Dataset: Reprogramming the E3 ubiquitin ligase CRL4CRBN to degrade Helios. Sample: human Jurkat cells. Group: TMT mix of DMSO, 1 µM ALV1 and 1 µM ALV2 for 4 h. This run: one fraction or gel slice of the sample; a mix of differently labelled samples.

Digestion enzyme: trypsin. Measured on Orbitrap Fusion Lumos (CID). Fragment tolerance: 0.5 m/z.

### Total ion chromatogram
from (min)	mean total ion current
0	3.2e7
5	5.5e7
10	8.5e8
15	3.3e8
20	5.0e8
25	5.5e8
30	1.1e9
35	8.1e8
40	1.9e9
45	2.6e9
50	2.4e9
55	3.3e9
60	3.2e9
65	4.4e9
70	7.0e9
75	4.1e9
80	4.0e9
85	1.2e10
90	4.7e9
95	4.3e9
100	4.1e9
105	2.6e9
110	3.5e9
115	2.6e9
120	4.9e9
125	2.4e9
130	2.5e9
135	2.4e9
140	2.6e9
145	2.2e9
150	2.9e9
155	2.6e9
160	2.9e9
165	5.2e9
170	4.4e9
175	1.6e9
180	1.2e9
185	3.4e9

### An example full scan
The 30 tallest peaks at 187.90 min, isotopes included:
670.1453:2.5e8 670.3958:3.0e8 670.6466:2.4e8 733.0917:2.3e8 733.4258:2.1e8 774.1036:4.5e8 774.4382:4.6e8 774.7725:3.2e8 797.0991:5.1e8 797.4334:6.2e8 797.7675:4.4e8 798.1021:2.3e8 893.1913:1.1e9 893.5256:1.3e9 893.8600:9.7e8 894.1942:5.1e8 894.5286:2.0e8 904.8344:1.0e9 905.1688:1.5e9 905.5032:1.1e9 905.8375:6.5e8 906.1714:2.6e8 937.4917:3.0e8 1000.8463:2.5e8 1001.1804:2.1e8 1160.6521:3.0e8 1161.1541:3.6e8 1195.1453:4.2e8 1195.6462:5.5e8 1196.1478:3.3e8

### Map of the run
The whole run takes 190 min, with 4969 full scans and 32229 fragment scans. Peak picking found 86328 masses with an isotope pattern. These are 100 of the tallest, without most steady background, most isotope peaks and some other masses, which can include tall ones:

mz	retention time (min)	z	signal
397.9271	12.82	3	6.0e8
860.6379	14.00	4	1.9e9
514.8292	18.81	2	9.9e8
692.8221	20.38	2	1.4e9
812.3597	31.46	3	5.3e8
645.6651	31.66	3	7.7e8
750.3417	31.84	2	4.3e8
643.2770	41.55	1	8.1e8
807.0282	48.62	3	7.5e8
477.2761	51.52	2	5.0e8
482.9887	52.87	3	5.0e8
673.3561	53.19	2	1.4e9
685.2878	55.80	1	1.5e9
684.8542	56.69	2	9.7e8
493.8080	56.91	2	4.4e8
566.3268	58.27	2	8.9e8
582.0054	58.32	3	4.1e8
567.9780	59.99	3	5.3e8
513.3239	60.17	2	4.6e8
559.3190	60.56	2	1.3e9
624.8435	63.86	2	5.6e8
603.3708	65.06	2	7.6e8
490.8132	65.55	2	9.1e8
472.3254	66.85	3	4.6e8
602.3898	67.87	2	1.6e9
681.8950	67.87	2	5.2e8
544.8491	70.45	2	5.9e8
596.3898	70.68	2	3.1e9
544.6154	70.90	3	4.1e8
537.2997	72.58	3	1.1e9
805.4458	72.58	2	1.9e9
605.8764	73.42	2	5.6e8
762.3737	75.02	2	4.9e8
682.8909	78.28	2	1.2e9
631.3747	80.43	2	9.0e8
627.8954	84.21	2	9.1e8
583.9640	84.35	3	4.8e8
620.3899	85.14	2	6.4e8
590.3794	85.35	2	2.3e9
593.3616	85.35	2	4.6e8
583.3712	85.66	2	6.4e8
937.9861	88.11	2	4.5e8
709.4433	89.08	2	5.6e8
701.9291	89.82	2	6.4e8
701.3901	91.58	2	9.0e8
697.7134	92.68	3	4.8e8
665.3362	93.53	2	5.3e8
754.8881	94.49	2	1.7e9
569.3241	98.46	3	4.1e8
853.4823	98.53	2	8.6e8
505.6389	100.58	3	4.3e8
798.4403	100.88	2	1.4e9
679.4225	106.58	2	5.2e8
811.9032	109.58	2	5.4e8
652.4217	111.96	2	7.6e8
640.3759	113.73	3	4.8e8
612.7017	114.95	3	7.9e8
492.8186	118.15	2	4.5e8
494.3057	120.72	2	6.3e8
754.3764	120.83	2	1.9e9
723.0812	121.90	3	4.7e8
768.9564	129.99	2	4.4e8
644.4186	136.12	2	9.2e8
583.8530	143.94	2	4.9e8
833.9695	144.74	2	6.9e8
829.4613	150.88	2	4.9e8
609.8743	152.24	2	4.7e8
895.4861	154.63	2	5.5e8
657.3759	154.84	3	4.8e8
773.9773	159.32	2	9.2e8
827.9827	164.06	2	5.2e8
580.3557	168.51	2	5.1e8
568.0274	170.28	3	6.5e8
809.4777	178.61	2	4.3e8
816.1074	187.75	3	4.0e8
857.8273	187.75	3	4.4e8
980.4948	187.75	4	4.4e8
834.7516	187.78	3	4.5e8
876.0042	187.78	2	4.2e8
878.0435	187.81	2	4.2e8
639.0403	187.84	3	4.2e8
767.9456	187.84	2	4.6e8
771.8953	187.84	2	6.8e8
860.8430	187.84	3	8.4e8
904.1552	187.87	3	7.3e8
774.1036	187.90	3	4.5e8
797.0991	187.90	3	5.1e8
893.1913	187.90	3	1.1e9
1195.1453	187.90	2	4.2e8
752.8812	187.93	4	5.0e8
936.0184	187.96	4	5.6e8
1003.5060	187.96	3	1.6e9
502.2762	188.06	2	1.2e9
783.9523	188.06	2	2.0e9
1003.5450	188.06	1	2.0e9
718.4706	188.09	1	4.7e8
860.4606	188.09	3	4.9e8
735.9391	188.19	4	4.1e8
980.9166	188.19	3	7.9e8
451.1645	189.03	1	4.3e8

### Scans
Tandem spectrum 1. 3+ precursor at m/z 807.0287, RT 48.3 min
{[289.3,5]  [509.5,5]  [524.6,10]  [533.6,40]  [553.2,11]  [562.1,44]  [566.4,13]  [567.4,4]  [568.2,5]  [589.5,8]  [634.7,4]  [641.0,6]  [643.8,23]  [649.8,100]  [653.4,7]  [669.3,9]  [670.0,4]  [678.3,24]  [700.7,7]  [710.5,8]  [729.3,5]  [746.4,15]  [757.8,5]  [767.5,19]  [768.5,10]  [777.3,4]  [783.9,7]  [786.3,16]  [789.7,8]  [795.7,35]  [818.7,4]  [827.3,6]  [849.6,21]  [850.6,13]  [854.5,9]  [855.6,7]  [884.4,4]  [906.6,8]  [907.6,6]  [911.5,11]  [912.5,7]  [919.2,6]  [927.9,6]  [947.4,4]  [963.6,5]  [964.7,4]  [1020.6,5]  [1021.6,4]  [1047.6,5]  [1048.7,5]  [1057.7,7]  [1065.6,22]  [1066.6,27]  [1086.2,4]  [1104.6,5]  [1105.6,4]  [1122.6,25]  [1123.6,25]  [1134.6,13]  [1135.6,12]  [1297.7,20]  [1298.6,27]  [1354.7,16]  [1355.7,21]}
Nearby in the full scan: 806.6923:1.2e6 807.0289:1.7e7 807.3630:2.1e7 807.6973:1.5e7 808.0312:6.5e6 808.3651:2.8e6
Sequence: [TMT6plex]-NMGGPYGGGNYGPGGSGGSGGYGGR (0.99)
Fragment matches:
mz,ion
289.3,y3
509.5,y5
533.6,y13^2
562.1,y14^2
566.4,y6
567.4,y6 iso1
589.5,b4
643.8,y15^2
649.8,b11^2
653.4,y7
678.3,b12^2
710.5,y8
767.5,y9
768.5,y9 iso1
786.3,y19^2
849.6,b6
850.6,b6 iso1
854.5,y10
906.6,b7
911.5,y11
912.5,y11 iso1
963.6,b8
964.7,b8 iso1
1020.6,b9
1021.6,b9 iso1
1047.6,y13-H2O
1065.6,y13
1104.6,y14-H2O
1122.6,y14
1134.6,b10
1297.7,b11
1354.7,b12

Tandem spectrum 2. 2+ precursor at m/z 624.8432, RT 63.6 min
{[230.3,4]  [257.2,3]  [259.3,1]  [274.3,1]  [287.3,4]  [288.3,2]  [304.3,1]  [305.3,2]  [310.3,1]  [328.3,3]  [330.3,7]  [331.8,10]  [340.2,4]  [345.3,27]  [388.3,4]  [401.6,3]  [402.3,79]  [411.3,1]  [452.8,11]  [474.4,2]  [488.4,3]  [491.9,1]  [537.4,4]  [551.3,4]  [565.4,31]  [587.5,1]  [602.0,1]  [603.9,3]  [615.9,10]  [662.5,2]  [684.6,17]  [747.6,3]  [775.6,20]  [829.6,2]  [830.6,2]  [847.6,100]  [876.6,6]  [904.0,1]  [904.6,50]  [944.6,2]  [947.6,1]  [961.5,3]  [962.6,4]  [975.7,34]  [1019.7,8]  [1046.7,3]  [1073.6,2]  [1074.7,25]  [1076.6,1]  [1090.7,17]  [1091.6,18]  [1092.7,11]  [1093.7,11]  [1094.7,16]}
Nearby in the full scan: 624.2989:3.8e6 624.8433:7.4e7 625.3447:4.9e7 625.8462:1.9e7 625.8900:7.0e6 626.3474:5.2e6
Sequence: [TMT6plex]-GDYPLEAVR (0.99)
Fragment matches:
mz,ion
257.2,y2-NH3
274.3,y2
287.3,b1
328.3,y3-NH3
345.3,y3
402.3,b2
474.4,y4
537.4,a3
565.4,b3
615.9,precursor-H2O^2
662.5,b4
684.6,y6
747.6,a5
775.6,b5
829.6,y7-H2O
847.6,y7
876.6,a6
904.6,b6
944.6,y8-H2O
962.6,y8
975.7,b7
1046.7,a8
1074.7,b8

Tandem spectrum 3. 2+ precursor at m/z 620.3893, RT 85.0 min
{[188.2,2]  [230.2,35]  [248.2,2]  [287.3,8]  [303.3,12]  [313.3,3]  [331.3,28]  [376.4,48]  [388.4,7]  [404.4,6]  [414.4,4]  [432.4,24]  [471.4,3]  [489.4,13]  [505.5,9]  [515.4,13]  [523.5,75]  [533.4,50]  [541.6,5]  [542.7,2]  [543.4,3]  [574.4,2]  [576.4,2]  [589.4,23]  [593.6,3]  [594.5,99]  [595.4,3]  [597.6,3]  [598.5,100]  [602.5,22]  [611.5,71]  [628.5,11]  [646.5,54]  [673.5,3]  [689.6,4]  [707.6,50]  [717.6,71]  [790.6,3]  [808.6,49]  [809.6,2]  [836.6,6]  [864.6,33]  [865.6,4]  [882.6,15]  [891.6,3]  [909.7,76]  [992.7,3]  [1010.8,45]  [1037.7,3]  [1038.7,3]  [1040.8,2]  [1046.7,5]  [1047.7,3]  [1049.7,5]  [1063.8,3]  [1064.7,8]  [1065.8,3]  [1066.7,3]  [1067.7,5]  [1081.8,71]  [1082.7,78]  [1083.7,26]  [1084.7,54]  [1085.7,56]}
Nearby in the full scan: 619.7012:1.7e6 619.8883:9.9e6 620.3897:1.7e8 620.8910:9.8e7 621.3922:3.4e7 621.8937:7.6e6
Sequence: [TMT6plex]-TTTLAFK[TMT6plex] (0.99)
Fragment matches:
mz,ion
303.3,a1
331.3,b1
376.4,y1
404.4,a2
414.4,b2-H2O
432.4,b2
505.5,y2-H2O or a3
515.4,b3-H2O
523.5,y2
533.4,b3
576.4,y3-H2O
594.5,y3
595.4,y3 iso1
611.5,precursor-H2O^2
628.5,b4-H2O
646.5,b4
707.6,y4
717.6,b5
790.6,y5-H2O
808.6,y5
809.6,y5 iso1
836.6,a6
864.6,b6
865.6,b6 iso1
891.6,y6-H2O
909.7,y6

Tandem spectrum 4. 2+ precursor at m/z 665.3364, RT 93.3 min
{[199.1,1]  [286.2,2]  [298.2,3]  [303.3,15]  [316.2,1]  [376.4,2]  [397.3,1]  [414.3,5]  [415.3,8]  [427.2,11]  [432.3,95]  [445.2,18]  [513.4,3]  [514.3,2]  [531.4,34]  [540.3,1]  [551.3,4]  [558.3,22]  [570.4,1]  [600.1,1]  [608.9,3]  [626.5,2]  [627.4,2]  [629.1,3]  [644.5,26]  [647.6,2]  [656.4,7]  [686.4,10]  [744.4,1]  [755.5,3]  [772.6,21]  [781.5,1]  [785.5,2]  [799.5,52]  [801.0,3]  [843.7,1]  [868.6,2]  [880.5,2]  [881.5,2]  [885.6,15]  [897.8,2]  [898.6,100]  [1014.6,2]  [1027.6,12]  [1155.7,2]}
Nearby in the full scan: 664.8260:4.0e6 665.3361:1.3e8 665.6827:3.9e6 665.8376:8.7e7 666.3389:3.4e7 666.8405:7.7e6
Sequence: [Acetyl]-ADSELQLVEQR (0.99)
Fragment matches:
mz,ion
298.2,b3-H2O
303.3,y2
316.2,b3
414.3,y3-H2O
415.3,y3-NH3
427.2,b4-H2O
432.3,y3
445.2,b4
513.4,y4-H2O
531.4,y4
540.3,b5-H2O
551.3,y9^2
558.3,b5
608.9,y10^2
626.5,y5-H2O
644.5,y5
656.4,precursor-H2O^2
686.4,b6
755.5,y6-NH3
772.6,y6
781.5,b7-H2O
799.5,b7
885.6,y7
898.6,b8
1027.6,b9
1155.7,b10

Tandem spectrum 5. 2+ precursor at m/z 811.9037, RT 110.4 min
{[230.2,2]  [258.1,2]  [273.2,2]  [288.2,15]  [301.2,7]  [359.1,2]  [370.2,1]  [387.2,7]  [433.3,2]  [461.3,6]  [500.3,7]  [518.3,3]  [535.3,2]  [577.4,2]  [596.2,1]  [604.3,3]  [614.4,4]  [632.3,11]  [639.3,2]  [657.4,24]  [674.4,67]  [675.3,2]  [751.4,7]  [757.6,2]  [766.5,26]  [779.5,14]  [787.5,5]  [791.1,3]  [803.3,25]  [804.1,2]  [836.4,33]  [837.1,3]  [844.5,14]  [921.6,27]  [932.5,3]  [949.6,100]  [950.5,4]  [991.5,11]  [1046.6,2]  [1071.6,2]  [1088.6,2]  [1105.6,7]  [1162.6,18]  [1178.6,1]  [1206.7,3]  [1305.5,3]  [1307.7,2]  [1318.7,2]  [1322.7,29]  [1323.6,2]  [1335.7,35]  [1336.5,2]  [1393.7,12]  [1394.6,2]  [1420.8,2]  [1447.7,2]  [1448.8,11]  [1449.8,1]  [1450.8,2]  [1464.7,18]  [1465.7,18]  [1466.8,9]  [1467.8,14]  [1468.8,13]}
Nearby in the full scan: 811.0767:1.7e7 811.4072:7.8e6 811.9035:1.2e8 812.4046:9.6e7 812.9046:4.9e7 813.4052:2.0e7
Sequence: [TMT6plex]-AC[Carbamidomethyl]GNFGIPC[Carbamidomethyl]ELR (0.99)
Fragment matches:
mz,ion
273.2,a1
288.2,y2
301.2,b1
433.3,a2
461.3,b2
500.3,b3-H2O
518.3,b3
577.4,y4
604.3,a4
614.4,b4-H2O
632.3,b4
657.4,y5-NH3
674.4,y5
675.3,y5 iso1
751.4,a5
779.5,b5
787.5,y6
836.4,b6
844.5,y7
921.6,a7
932.5,b7-NH3
949.6,b7
950.5,b7 iso1
991.5,y8
1046.6,b8
1088.6,y9-NH3
1105.6,y9
1162.6,y10
1206.7,b9
1307.7,a10
1318.7,b10-NH3
1322.7,y11
1323.6,y11 iso1
1335.7,b10
1420.8,a11
1448.8,b11
1449.8,b11 iso1

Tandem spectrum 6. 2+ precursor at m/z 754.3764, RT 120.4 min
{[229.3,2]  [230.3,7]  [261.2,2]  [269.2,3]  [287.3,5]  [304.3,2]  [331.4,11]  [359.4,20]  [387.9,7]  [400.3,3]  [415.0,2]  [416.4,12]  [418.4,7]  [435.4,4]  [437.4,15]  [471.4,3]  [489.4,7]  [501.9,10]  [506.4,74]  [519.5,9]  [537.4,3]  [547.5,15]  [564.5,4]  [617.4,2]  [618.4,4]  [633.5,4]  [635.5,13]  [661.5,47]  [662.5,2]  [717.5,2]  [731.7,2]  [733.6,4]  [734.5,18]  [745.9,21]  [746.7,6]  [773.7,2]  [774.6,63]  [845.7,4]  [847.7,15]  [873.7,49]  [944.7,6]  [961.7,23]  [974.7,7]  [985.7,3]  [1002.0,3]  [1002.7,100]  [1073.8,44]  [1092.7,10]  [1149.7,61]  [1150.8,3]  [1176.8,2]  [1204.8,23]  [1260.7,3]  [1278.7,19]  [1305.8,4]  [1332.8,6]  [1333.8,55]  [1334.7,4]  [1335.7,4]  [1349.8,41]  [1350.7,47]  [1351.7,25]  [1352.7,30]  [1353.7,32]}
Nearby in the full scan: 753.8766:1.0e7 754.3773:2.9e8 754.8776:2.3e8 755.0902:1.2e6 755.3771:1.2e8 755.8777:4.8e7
Sequence: [TMT6plex]-EGMNIVEAMER (0.99)
Fragment matches:
mz,ion
287.3,y2-NH3
304.3,y2
331.4,a1
359.4,b1
416.4,b2
418.4,y3-NH3
435.4,y3
489.4,y4-NH3
506.4,y4
519.5,a3
547.5,b3
617.4,y5-H2O
618.4,y5-NH3
633.5,a4
635.5,y5
661.5,b4
662.5,b4 iso1
717.5,y6-NH3
734.5,y6
745.9,precursor-H2O^2
774.6,b5
845.7,a6
847.7,y7
873.7,b6
944.7,y8-NH3
961.7,y8
974.7,a7
985.7,b7-NH3
1002.7,b7
1073.8,b8
1092.7,y9
1149.7,y10
1150.8,y10 iso1
1176.8,a9
1204.8,b9
1305.8,a10
1333.8,b10
1334.7,b10 iso1

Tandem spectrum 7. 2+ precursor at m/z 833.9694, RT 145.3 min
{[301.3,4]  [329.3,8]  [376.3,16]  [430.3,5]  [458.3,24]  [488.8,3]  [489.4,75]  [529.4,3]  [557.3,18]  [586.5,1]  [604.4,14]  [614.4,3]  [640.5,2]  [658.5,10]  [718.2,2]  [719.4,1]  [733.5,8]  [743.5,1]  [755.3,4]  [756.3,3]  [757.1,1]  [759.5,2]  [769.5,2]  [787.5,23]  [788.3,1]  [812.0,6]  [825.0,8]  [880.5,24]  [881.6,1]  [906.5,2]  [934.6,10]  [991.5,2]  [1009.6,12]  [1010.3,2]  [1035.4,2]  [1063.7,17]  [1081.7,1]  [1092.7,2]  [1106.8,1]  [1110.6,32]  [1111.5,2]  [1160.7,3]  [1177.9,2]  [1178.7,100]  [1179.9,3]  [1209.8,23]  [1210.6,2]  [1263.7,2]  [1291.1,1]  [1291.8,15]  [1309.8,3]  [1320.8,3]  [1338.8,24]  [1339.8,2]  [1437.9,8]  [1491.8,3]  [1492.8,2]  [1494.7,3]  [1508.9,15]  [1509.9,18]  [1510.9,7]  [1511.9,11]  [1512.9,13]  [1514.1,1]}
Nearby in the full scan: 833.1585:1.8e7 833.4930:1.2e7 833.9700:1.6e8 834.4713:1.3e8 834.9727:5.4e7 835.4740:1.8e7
Sequence: [TMT6plex]-VEVTEFEDIK[TMT6plex] (0.99)
Fragment matches:
mz,ion
301.3,a1
329.3,b1
376.3,y1
430.3,a2
458.3,b2
489.4,y2
529.4,a3
557.3,b3
604.4,y3
640.5,b4-H2O
658.5,b4
733.5,y4
759.5,a5
769.5,b5-H2O
787.5,b5
788.3,b5 iso1
825.0,precursor-H2O^2
880.5,y5
881.6,y5 iso1
934.6,b6
991.5,y6-H2O
1009.6,y6
1063.7,b7
1110.6,y7
1111.5,y7 iso1
1160.7,b8-H2O
1178.7,b8
1209.8,y8
1210.6,y8 iso1
1291.8,b9
1320.8,y9-H2O
1338.8,y9
1339.8,y9 iso1

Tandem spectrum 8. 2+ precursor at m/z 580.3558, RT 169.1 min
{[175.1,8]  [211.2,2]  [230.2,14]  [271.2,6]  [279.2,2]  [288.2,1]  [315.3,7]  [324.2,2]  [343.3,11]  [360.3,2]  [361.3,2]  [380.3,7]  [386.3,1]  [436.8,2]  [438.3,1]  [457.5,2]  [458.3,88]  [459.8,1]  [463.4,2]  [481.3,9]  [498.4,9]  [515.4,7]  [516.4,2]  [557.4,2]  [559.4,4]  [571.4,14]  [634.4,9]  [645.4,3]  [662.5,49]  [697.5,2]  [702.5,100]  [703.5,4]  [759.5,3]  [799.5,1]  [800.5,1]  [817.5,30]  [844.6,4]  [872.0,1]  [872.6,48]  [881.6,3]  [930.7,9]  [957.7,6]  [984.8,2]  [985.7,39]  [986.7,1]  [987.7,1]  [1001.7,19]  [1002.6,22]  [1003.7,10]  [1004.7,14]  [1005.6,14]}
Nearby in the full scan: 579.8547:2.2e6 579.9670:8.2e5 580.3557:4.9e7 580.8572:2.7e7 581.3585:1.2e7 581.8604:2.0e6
Sequence: [TMT6plex]-LDGFPLLR (0.99)
Fragment matches:
mz,ion
175.1,y1
271.2,y2-NH3
315.3,a1
343.3,b1
458.3,b2
481.3,y4-NH3
498.4,y4
515.4,b3
516.4,b3 iso1
571.4,precursor-H2O^2
634.4,a4
662.5,b4
702.5,y6
703.5,y6 iso1
759.5,b5
817.5,y7
844.6,a6
872.6,b6
957.7,a7
985.7,b7
986.7,b7 iso1

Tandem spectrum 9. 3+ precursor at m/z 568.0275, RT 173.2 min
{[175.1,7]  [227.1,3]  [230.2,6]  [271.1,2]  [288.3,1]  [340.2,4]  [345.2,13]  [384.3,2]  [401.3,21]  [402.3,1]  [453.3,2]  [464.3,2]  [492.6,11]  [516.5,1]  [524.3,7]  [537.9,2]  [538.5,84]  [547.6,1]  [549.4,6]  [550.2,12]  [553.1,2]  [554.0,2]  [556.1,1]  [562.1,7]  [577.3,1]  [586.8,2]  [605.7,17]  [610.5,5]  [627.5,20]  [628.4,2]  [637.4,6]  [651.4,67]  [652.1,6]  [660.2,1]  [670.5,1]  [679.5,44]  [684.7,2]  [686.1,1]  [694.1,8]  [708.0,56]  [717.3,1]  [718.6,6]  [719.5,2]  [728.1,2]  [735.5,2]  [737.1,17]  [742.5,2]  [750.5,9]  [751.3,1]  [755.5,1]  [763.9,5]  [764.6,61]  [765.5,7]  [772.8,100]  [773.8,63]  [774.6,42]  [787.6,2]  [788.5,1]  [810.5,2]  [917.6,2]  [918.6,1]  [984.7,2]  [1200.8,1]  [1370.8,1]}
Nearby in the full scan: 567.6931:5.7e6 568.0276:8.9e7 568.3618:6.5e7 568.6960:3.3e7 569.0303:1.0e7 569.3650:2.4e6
Sequence: [TMT6plex]-DFLLK[TMT6plex]PELLR (0.99)
Fragment matches:
mz,ion
175.1,y1
271.1,y2-NH3
345.2,b1
401.3,y3
402.3,y3 iso1
492.6,b2 or y6^2
538.5,b5^2
549.4,y7^2
562.1,precursor-H2O^3
586.8,b6^2
605.7,y8^2 or b3
610.5,y5-NH3
627.5,y5
628.4,y5 iso1
651.4,b7^2
679.5,y9^2
708.0,b8^2
718.6,b4
719.5,b4 iso1
764.6,b9^2
984.7,y6

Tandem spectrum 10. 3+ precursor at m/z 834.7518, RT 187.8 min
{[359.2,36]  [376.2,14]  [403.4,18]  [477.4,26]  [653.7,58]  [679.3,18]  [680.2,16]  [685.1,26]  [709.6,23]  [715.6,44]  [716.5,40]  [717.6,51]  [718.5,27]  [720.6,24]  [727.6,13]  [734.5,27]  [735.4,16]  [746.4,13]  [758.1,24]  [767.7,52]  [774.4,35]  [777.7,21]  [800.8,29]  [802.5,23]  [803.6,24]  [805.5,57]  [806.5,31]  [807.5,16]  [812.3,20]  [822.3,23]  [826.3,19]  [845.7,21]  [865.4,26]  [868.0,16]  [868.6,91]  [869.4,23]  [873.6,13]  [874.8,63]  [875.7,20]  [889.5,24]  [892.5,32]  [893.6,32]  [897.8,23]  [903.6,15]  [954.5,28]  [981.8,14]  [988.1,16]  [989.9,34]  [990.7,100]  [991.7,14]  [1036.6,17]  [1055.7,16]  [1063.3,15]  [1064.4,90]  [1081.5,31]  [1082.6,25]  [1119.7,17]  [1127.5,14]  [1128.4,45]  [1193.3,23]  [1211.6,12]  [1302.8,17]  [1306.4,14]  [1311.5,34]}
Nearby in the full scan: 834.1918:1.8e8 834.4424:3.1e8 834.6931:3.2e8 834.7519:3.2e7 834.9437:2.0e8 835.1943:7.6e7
Sequence: [TMT6plex]-LATGSDDNC[Carbamidomethyl]AAFFEGPPFK[TMT6plex] (0.90)
Fragment matches:
mz,ion
359.2,y4^2 or y1-NH3
376.2,y1
653.7,b11^2
717.6,y4
718.5,y4 iso1
746.4,a6
774.4,y5 or b6
800.8,b13^2
889.5,b7
903.6,y6
990.7,b17^2
1064.4,b18^2

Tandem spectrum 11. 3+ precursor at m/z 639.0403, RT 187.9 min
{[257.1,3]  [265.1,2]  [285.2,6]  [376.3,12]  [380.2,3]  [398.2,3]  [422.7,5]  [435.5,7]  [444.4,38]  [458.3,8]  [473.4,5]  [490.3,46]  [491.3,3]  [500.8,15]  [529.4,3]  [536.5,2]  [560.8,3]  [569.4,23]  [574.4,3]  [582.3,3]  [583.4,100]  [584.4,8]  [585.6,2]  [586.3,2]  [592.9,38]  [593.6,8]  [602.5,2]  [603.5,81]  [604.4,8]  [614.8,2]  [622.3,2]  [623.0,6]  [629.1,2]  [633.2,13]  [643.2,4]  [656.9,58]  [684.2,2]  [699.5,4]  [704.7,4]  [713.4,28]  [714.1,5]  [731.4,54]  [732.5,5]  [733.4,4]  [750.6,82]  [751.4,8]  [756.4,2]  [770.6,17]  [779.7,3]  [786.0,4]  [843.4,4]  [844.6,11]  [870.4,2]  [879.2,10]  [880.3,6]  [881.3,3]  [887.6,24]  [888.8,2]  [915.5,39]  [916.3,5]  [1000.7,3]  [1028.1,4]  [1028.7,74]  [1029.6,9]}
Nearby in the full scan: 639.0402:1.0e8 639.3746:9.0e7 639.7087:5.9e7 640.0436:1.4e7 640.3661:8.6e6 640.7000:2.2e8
Sequence: [TMT6plex]-DALSDLALHFLNK[TMT6plex] (0.99)
Fragment matches:
mz,ion
376.3,y1
444.4,y5^2
458.3,b7^2
473.4,y2-NH3
490.3,y2
491.3,y2 iso1
500.8,y6^2 or y11^3
529.4,b3
536.5,y7^2
583.4,b9^2
592.9,y8^2
603.5,y3
604.4,y3 iso1
633.2,precursor-H2O^3
656.9,b10^2
713.4,b5-H2O or b11^2
731.4,b5
750.6,y4
751.4,y4 iso1
770.6,b12^2
786.0,y12^2
844.6,b6
887.6,y5
888.8,y5 iso1
915.5,b7
1000.7,y6
1028.7,b8
1029.6,b8 iso1

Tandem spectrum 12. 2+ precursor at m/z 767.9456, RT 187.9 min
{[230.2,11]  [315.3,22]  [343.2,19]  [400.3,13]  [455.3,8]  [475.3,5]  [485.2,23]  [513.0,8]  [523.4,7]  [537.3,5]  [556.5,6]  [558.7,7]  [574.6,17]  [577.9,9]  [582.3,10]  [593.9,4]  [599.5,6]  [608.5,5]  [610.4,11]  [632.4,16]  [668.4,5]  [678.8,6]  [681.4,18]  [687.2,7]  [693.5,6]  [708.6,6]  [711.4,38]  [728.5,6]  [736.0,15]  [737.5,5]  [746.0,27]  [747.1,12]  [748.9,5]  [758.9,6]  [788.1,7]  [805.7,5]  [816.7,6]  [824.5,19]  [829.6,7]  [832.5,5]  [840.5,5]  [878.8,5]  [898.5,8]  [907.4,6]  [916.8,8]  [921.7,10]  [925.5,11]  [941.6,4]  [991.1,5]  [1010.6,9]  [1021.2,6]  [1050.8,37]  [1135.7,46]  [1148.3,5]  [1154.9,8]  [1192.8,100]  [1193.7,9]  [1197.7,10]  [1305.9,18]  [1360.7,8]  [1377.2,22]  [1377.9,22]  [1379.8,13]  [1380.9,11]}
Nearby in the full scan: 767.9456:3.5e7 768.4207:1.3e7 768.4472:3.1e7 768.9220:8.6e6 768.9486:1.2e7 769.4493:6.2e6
Sequence: [TMT6plex]-IGPITPLEFYR (0.99)
Fragment matches:
mz,ion
315.3,a1
343.2,b1
400.3,b2
485.2,y3
610.4,b4
693.5,b5-H2O
711.4,b5
758.9,precursor-H2O^2
824.5,y6
921.7,b7
925.5,y7
1050.8,b8
1135.7,y9
1192.8,y10
1193.7,y10 iso1
1197.7,b9
1360.7,b10

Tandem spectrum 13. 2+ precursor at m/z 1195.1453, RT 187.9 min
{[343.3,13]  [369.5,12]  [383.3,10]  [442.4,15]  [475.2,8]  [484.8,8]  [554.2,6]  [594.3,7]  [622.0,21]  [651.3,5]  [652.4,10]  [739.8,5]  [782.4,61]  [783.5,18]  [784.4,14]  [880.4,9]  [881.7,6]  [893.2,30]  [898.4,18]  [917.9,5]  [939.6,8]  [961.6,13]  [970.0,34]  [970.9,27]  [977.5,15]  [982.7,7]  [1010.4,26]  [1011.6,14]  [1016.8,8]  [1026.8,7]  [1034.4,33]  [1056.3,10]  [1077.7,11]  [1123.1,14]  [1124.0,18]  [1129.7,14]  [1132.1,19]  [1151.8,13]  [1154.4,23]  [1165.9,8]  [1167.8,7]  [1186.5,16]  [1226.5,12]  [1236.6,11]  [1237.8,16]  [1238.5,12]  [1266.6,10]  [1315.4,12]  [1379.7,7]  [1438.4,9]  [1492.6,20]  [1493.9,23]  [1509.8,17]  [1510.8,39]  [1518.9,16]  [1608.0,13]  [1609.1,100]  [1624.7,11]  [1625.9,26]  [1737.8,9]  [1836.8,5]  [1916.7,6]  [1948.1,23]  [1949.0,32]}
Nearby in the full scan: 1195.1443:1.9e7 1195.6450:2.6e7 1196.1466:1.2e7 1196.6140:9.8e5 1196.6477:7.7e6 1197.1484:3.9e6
Sequence: [TMT6plex]-LVPLLDTGDIIIDGGNSEYR (0.99)
Fragment matches:
mz,ion
343.3,b1
442.4,b2
651.3,y5-NH3
782.4,y7
783.5,y7 iso1
880.4,y8-NH3
1010.4,y9
1186.5,precursor-H2O^2
1236.6,y11
1509.8,y14
1608.0,b13
1737.8,y16
1948.1,y18
1949.0,y18 iso1

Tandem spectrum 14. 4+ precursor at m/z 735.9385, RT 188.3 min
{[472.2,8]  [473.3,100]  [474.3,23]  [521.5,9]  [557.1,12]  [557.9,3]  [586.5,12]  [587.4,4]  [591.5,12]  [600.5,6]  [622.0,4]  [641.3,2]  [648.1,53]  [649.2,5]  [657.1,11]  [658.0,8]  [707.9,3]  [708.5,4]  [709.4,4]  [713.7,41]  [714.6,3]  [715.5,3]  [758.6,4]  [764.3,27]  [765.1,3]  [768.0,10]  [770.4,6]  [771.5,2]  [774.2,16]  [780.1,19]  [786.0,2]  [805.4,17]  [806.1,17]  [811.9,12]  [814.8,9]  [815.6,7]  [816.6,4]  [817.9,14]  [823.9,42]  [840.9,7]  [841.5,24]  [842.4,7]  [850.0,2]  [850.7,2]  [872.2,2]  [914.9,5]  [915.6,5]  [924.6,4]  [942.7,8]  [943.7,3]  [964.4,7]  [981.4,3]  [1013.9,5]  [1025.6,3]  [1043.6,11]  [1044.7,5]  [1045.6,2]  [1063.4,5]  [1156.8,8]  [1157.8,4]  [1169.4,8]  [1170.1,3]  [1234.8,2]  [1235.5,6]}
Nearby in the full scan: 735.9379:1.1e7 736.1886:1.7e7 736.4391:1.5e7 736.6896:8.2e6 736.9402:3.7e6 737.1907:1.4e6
Sequence: [TMT6plex]-TALLDAAGVASLLTTAEVVVTEIPK[TMT6plex] (0.99)
Fragment matches:
mz,ion
473.3,y2
474.3,y2 iso1
521.5,b9^2
586.5,y3
587.4,y3 iso1
648.1,b12-H2O^2
657.1,b12^2
713.7,b13^2
758.6,y12^2
764.3,b14^2
805.4,b15-H2O^2
814.8,b15^2 or y13^2
915.6,y6
924.6,b8-H2O
942.7,b8
943.7,b8 iso1
1063.4,b20^2
1169.4,b22-H2O^2
1234.8,b23^2

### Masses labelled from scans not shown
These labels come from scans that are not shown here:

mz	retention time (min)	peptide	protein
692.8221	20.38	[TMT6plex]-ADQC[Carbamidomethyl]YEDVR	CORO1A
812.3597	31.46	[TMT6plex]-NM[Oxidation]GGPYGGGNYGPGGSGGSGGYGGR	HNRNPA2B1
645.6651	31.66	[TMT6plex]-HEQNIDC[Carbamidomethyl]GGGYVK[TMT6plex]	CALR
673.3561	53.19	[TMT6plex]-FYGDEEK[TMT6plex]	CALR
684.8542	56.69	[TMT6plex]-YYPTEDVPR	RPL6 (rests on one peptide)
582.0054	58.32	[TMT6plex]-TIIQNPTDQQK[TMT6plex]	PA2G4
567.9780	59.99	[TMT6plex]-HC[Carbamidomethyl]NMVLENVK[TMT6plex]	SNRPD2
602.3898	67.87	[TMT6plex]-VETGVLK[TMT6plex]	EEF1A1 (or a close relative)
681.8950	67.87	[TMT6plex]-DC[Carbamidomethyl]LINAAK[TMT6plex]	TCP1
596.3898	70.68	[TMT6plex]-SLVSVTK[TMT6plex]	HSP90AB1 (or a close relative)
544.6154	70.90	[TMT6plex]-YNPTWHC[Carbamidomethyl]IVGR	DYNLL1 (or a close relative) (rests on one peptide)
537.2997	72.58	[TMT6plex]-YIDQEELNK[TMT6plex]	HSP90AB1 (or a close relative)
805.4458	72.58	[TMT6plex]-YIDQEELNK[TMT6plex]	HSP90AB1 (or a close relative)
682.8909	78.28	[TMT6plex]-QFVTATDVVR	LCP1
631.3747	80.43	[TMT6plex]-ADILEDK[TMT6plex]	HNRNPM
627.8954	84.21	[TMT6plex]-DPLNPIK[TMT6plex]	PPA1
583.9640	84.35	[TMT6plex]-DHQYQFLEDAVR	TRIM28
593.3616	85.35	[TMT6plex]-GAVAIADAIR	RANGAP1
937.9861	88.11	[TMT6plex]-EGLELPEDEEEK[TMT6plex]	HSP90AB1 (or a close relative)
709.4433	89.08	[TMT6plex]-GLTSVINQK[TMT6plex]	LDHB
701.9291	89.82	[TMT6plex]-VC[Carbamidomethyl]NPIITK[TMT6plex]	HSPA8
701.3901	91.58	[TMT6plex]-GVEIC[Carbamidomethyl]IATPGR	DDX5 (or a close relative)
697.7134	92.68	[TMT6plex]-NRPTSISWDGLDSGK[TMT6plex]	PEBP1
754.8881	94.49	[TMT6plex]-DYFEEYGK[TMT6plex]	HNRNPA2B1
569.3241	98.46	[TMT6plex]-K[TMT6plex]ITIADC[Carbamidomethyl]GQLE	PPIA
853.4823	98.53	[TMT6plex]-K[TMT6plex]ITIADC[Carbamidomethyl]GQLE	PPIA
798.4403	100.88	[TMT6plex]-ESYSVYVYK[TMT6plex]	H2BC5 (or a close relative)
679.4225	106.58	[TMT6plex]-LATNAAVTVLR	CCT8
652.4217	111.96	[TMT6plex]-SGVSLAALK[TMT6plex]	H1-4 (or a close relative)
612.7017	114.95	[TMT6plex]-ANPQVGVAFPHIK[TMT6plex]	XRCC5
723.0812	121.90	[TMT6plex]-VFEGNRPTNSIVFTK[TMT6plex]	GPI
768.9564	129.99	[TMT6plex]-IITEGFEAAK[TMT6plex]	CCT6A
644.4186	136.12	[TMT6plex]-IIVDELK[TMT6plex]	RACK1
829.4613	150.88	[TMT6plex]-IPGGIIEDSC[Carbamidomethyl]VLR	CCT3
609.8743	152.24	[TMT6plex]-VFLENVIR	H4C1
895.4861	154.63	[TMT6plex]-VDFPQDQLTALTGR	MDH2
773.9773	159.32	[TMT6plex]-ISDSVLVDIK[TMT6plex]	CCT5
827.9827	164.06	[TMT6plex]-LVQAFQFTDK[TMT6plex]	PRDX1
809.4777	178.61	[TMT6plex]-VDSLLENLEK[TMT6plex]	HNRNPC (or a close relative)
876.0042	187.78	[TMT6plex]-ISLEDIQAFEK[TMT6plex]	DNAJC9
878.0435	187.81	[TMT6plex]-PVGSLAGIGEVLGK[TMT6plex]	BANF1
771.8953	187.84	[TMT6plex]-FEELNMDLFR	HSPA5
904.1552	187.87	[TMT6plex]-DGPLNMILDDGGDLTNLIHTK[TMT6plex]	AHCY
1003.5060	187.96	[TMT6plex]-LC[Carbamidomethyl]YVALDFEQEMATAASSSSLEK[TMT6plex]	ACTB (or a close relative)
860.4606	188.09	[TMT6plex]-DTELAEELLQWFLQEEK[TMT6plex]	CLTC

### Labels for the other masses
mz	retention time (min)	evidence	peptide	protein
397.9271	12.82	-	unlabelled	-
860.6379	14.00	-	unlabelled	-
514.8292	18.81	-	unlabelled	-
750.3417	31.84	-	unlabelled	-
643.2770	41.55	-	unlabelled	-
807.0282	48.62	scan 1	[TMT6plex]-NMGGPYGGGNYGPGGSGGSGGYGGR	HNRNPA2B1
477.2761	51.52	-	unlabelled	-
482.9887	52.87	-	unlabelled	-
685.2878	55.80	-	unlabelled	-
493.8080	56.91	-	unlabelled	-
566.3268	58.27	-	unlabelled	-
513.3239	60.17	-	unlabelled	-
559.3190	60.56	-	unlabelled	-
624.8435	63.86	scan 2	[TMT6plex]-GDYPLEAVR	PKM
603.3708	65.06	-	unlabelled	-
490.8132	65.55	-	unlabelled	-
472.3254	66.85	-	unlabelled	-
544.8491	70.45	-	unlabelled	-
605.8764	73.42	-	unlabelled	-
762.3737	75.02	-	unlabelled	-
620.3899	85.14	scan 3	[TMT6plex]-TTTLAFK[TMT6plex]	PSMB8 (or a close relative)
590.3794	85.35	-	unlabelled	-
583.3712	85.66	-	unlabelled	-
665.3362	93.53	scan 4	[Acetyl]-ADSELQLVEQR	APRT
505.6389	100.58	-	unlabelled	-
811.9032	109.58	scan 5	[TMT6plex]-AC[Carbamidomethyl]GNFGIPC[Carbamidomethyl]ELR	PAICS
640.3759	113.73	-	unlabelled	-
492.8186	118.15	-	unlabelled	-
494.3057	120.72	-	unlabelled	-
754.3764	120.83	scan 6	[TMT6plex]-EGMNIVEAMER	PPIA
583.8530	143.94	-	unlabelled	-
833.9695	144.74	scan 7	[TMT6plex]-VEVTEFEDIK[TMT6plex]	SET (or a close relative)
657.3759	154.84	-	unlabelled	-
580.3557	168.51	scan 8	[TMT6plex]-LDGFPLLR	SNRPA1
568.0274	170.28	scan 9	[TMT6plex]-DFLLK[TMT6plex]PELLR	DDX39B (or a close relative)
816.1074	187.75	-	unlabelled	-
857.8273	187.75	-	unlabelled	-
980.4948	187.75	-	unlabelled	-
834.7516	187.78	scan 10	[TMT6plex]-LATGSDDNC[Carbamidomethyl]AAFFEGPPFK[TMT6plex]	WDR1
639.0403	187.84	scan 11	[TMT6plex]-DALSDLALHFLNK[TMT6plex]	CCT4
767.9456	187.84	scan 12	[TMT6plex]-IGPITPLEFYR	BLMH
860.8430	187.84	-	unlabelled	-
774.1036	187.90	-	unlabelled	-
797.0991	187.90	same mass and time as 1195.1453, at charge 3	[TMT6plex]-LVPLLDTGDIIIDGGNSEYR	PGD
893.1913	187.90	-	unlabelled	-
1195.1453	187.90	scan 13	[TMT6plex]-LVPLLDTGDIIIDGGNSEYR	PGD
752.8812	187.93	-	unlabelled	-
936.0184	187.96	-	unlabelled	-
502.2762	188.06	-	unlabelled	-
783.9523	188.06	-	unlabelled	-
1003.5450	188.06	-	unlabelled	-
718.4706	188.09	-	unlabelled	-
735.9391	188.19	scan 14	[TMT6plex]-TALLDAAGVASLLTTAEVVVTEIPK[TMT6plex]	HSPD1
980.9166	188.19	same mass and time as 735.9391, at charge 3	[TMT6plex]-TALLDAAGVASLLTTAEVVVTEIPK[TMT6plex]	HSPD1
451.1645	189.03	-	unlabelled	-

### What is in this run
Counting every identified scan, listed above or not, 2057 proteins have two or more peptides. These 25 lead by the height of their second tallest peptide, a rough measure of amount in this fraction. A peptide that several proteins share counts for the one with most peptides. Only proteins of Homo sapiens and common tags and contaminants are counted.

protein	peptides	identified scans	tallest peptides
Heat shock protein HSP 90-beta (HSP90AB1, P08238)	30	68	3.1e9 1.9e9 4.5e8
Histone H2B type 1-D (H2BC5, P58876) (or a close relative)	8	26	3.2e9 1.4e9 2.0e7
Peptidyl-prolyl cis-trans isomerase A (PPIA, P62937)	6	116	1.9e9 8.6e8 7.9e6
Calreticulin (CALR, P27797)	7	48	1.4e9 7.7e8 1.5e7
Heterogeneous nuclear ribonucleoproteins A2/B1 (HNRNPA2B1, P22626)	15	61	1.7e9 7.5e8 5.5e7
Pyruvate kinase PKM (PKM, P14618)	13	57	7.6e8 5.6e8 2.1e8
T-complex protein 1 subunit epsilon (CCT5, P48643)	10	33	9.2e8 4.8e8 3.7e8
Phosphatidylethanolamine-binding protein 1 (PEBP1, P30086)	5	12	7.1e8 4.8e8 4.0e7
Fructose-bisphosphate aldolase A (ALDOA, P04075)	11	16	4.6e8 3.6e8 5.8e6
T-complex protein 1 subunit alpha (TCP1, P17987)	14	20	5.2e8 3.5e8 3.5e7
T-complex protein 1 subunit delta (CCT4, P50991)	8	12	4.2e8 3.4e8 2.8e8
WD repeat-containing protein 1 (WDR1, O75083)	11	65	4.5e8 3.3e8 1.9e8
Clathrin heavy chain 1 (CLTC, Q00610)	20	33	4.9e8 3.1e8 2.6e8
Protein disulfide-isomerase (P4HB, P07237)	4	7	3.2e8 3.0e8 1.3e8
Heterogeneous nuclear ribonucleoprotein M (HNRNPM, P52272)	10	29	9.0e8 2.6e8 2.5e8
Large ribosomal subunit protein uL6 (RPL9, P32969)	5	9	3.8e8 2.6e8 3.2e7
Elongation factor 2 (EEF2, P13639)	14	59	3.2e8 2.5e8 4.7e7
DNA-dependent protein kinase catalytic subunit (PRKDC, P78527)	18	23	2.7e8 2.5e8 1.1e8
ATP-dependent RNA helicase A (DHX9, Q08211)	11	13	2.8e8 2.5e8 1.5e8
DNA replication licensing factor MCM2 (MCM2, P49736)	9	13	2.7e8 2.5e8 3.1e6
S-adenosylmethionine synthase isoform type-2 (MAT2A, P31153)	5	8	4.3e8 2.5e8 6.0e6
Myosin-9 (MYH9, P35579)	20	81	3.3e8 2.3e8 2.0e8
Phosphoglycerate kinase 1 (PGK1, P00558)	6	17	2.8e8 2.3e8 2.1e7
6-phosphogluconate dehydrogenase, decarboxylating (PGD, P52209)	6	7	4.2e8 2.2e8 2.8e6
Moesin (MSN, P26038)	11	56	2.8e8 2.1e8 1.0e8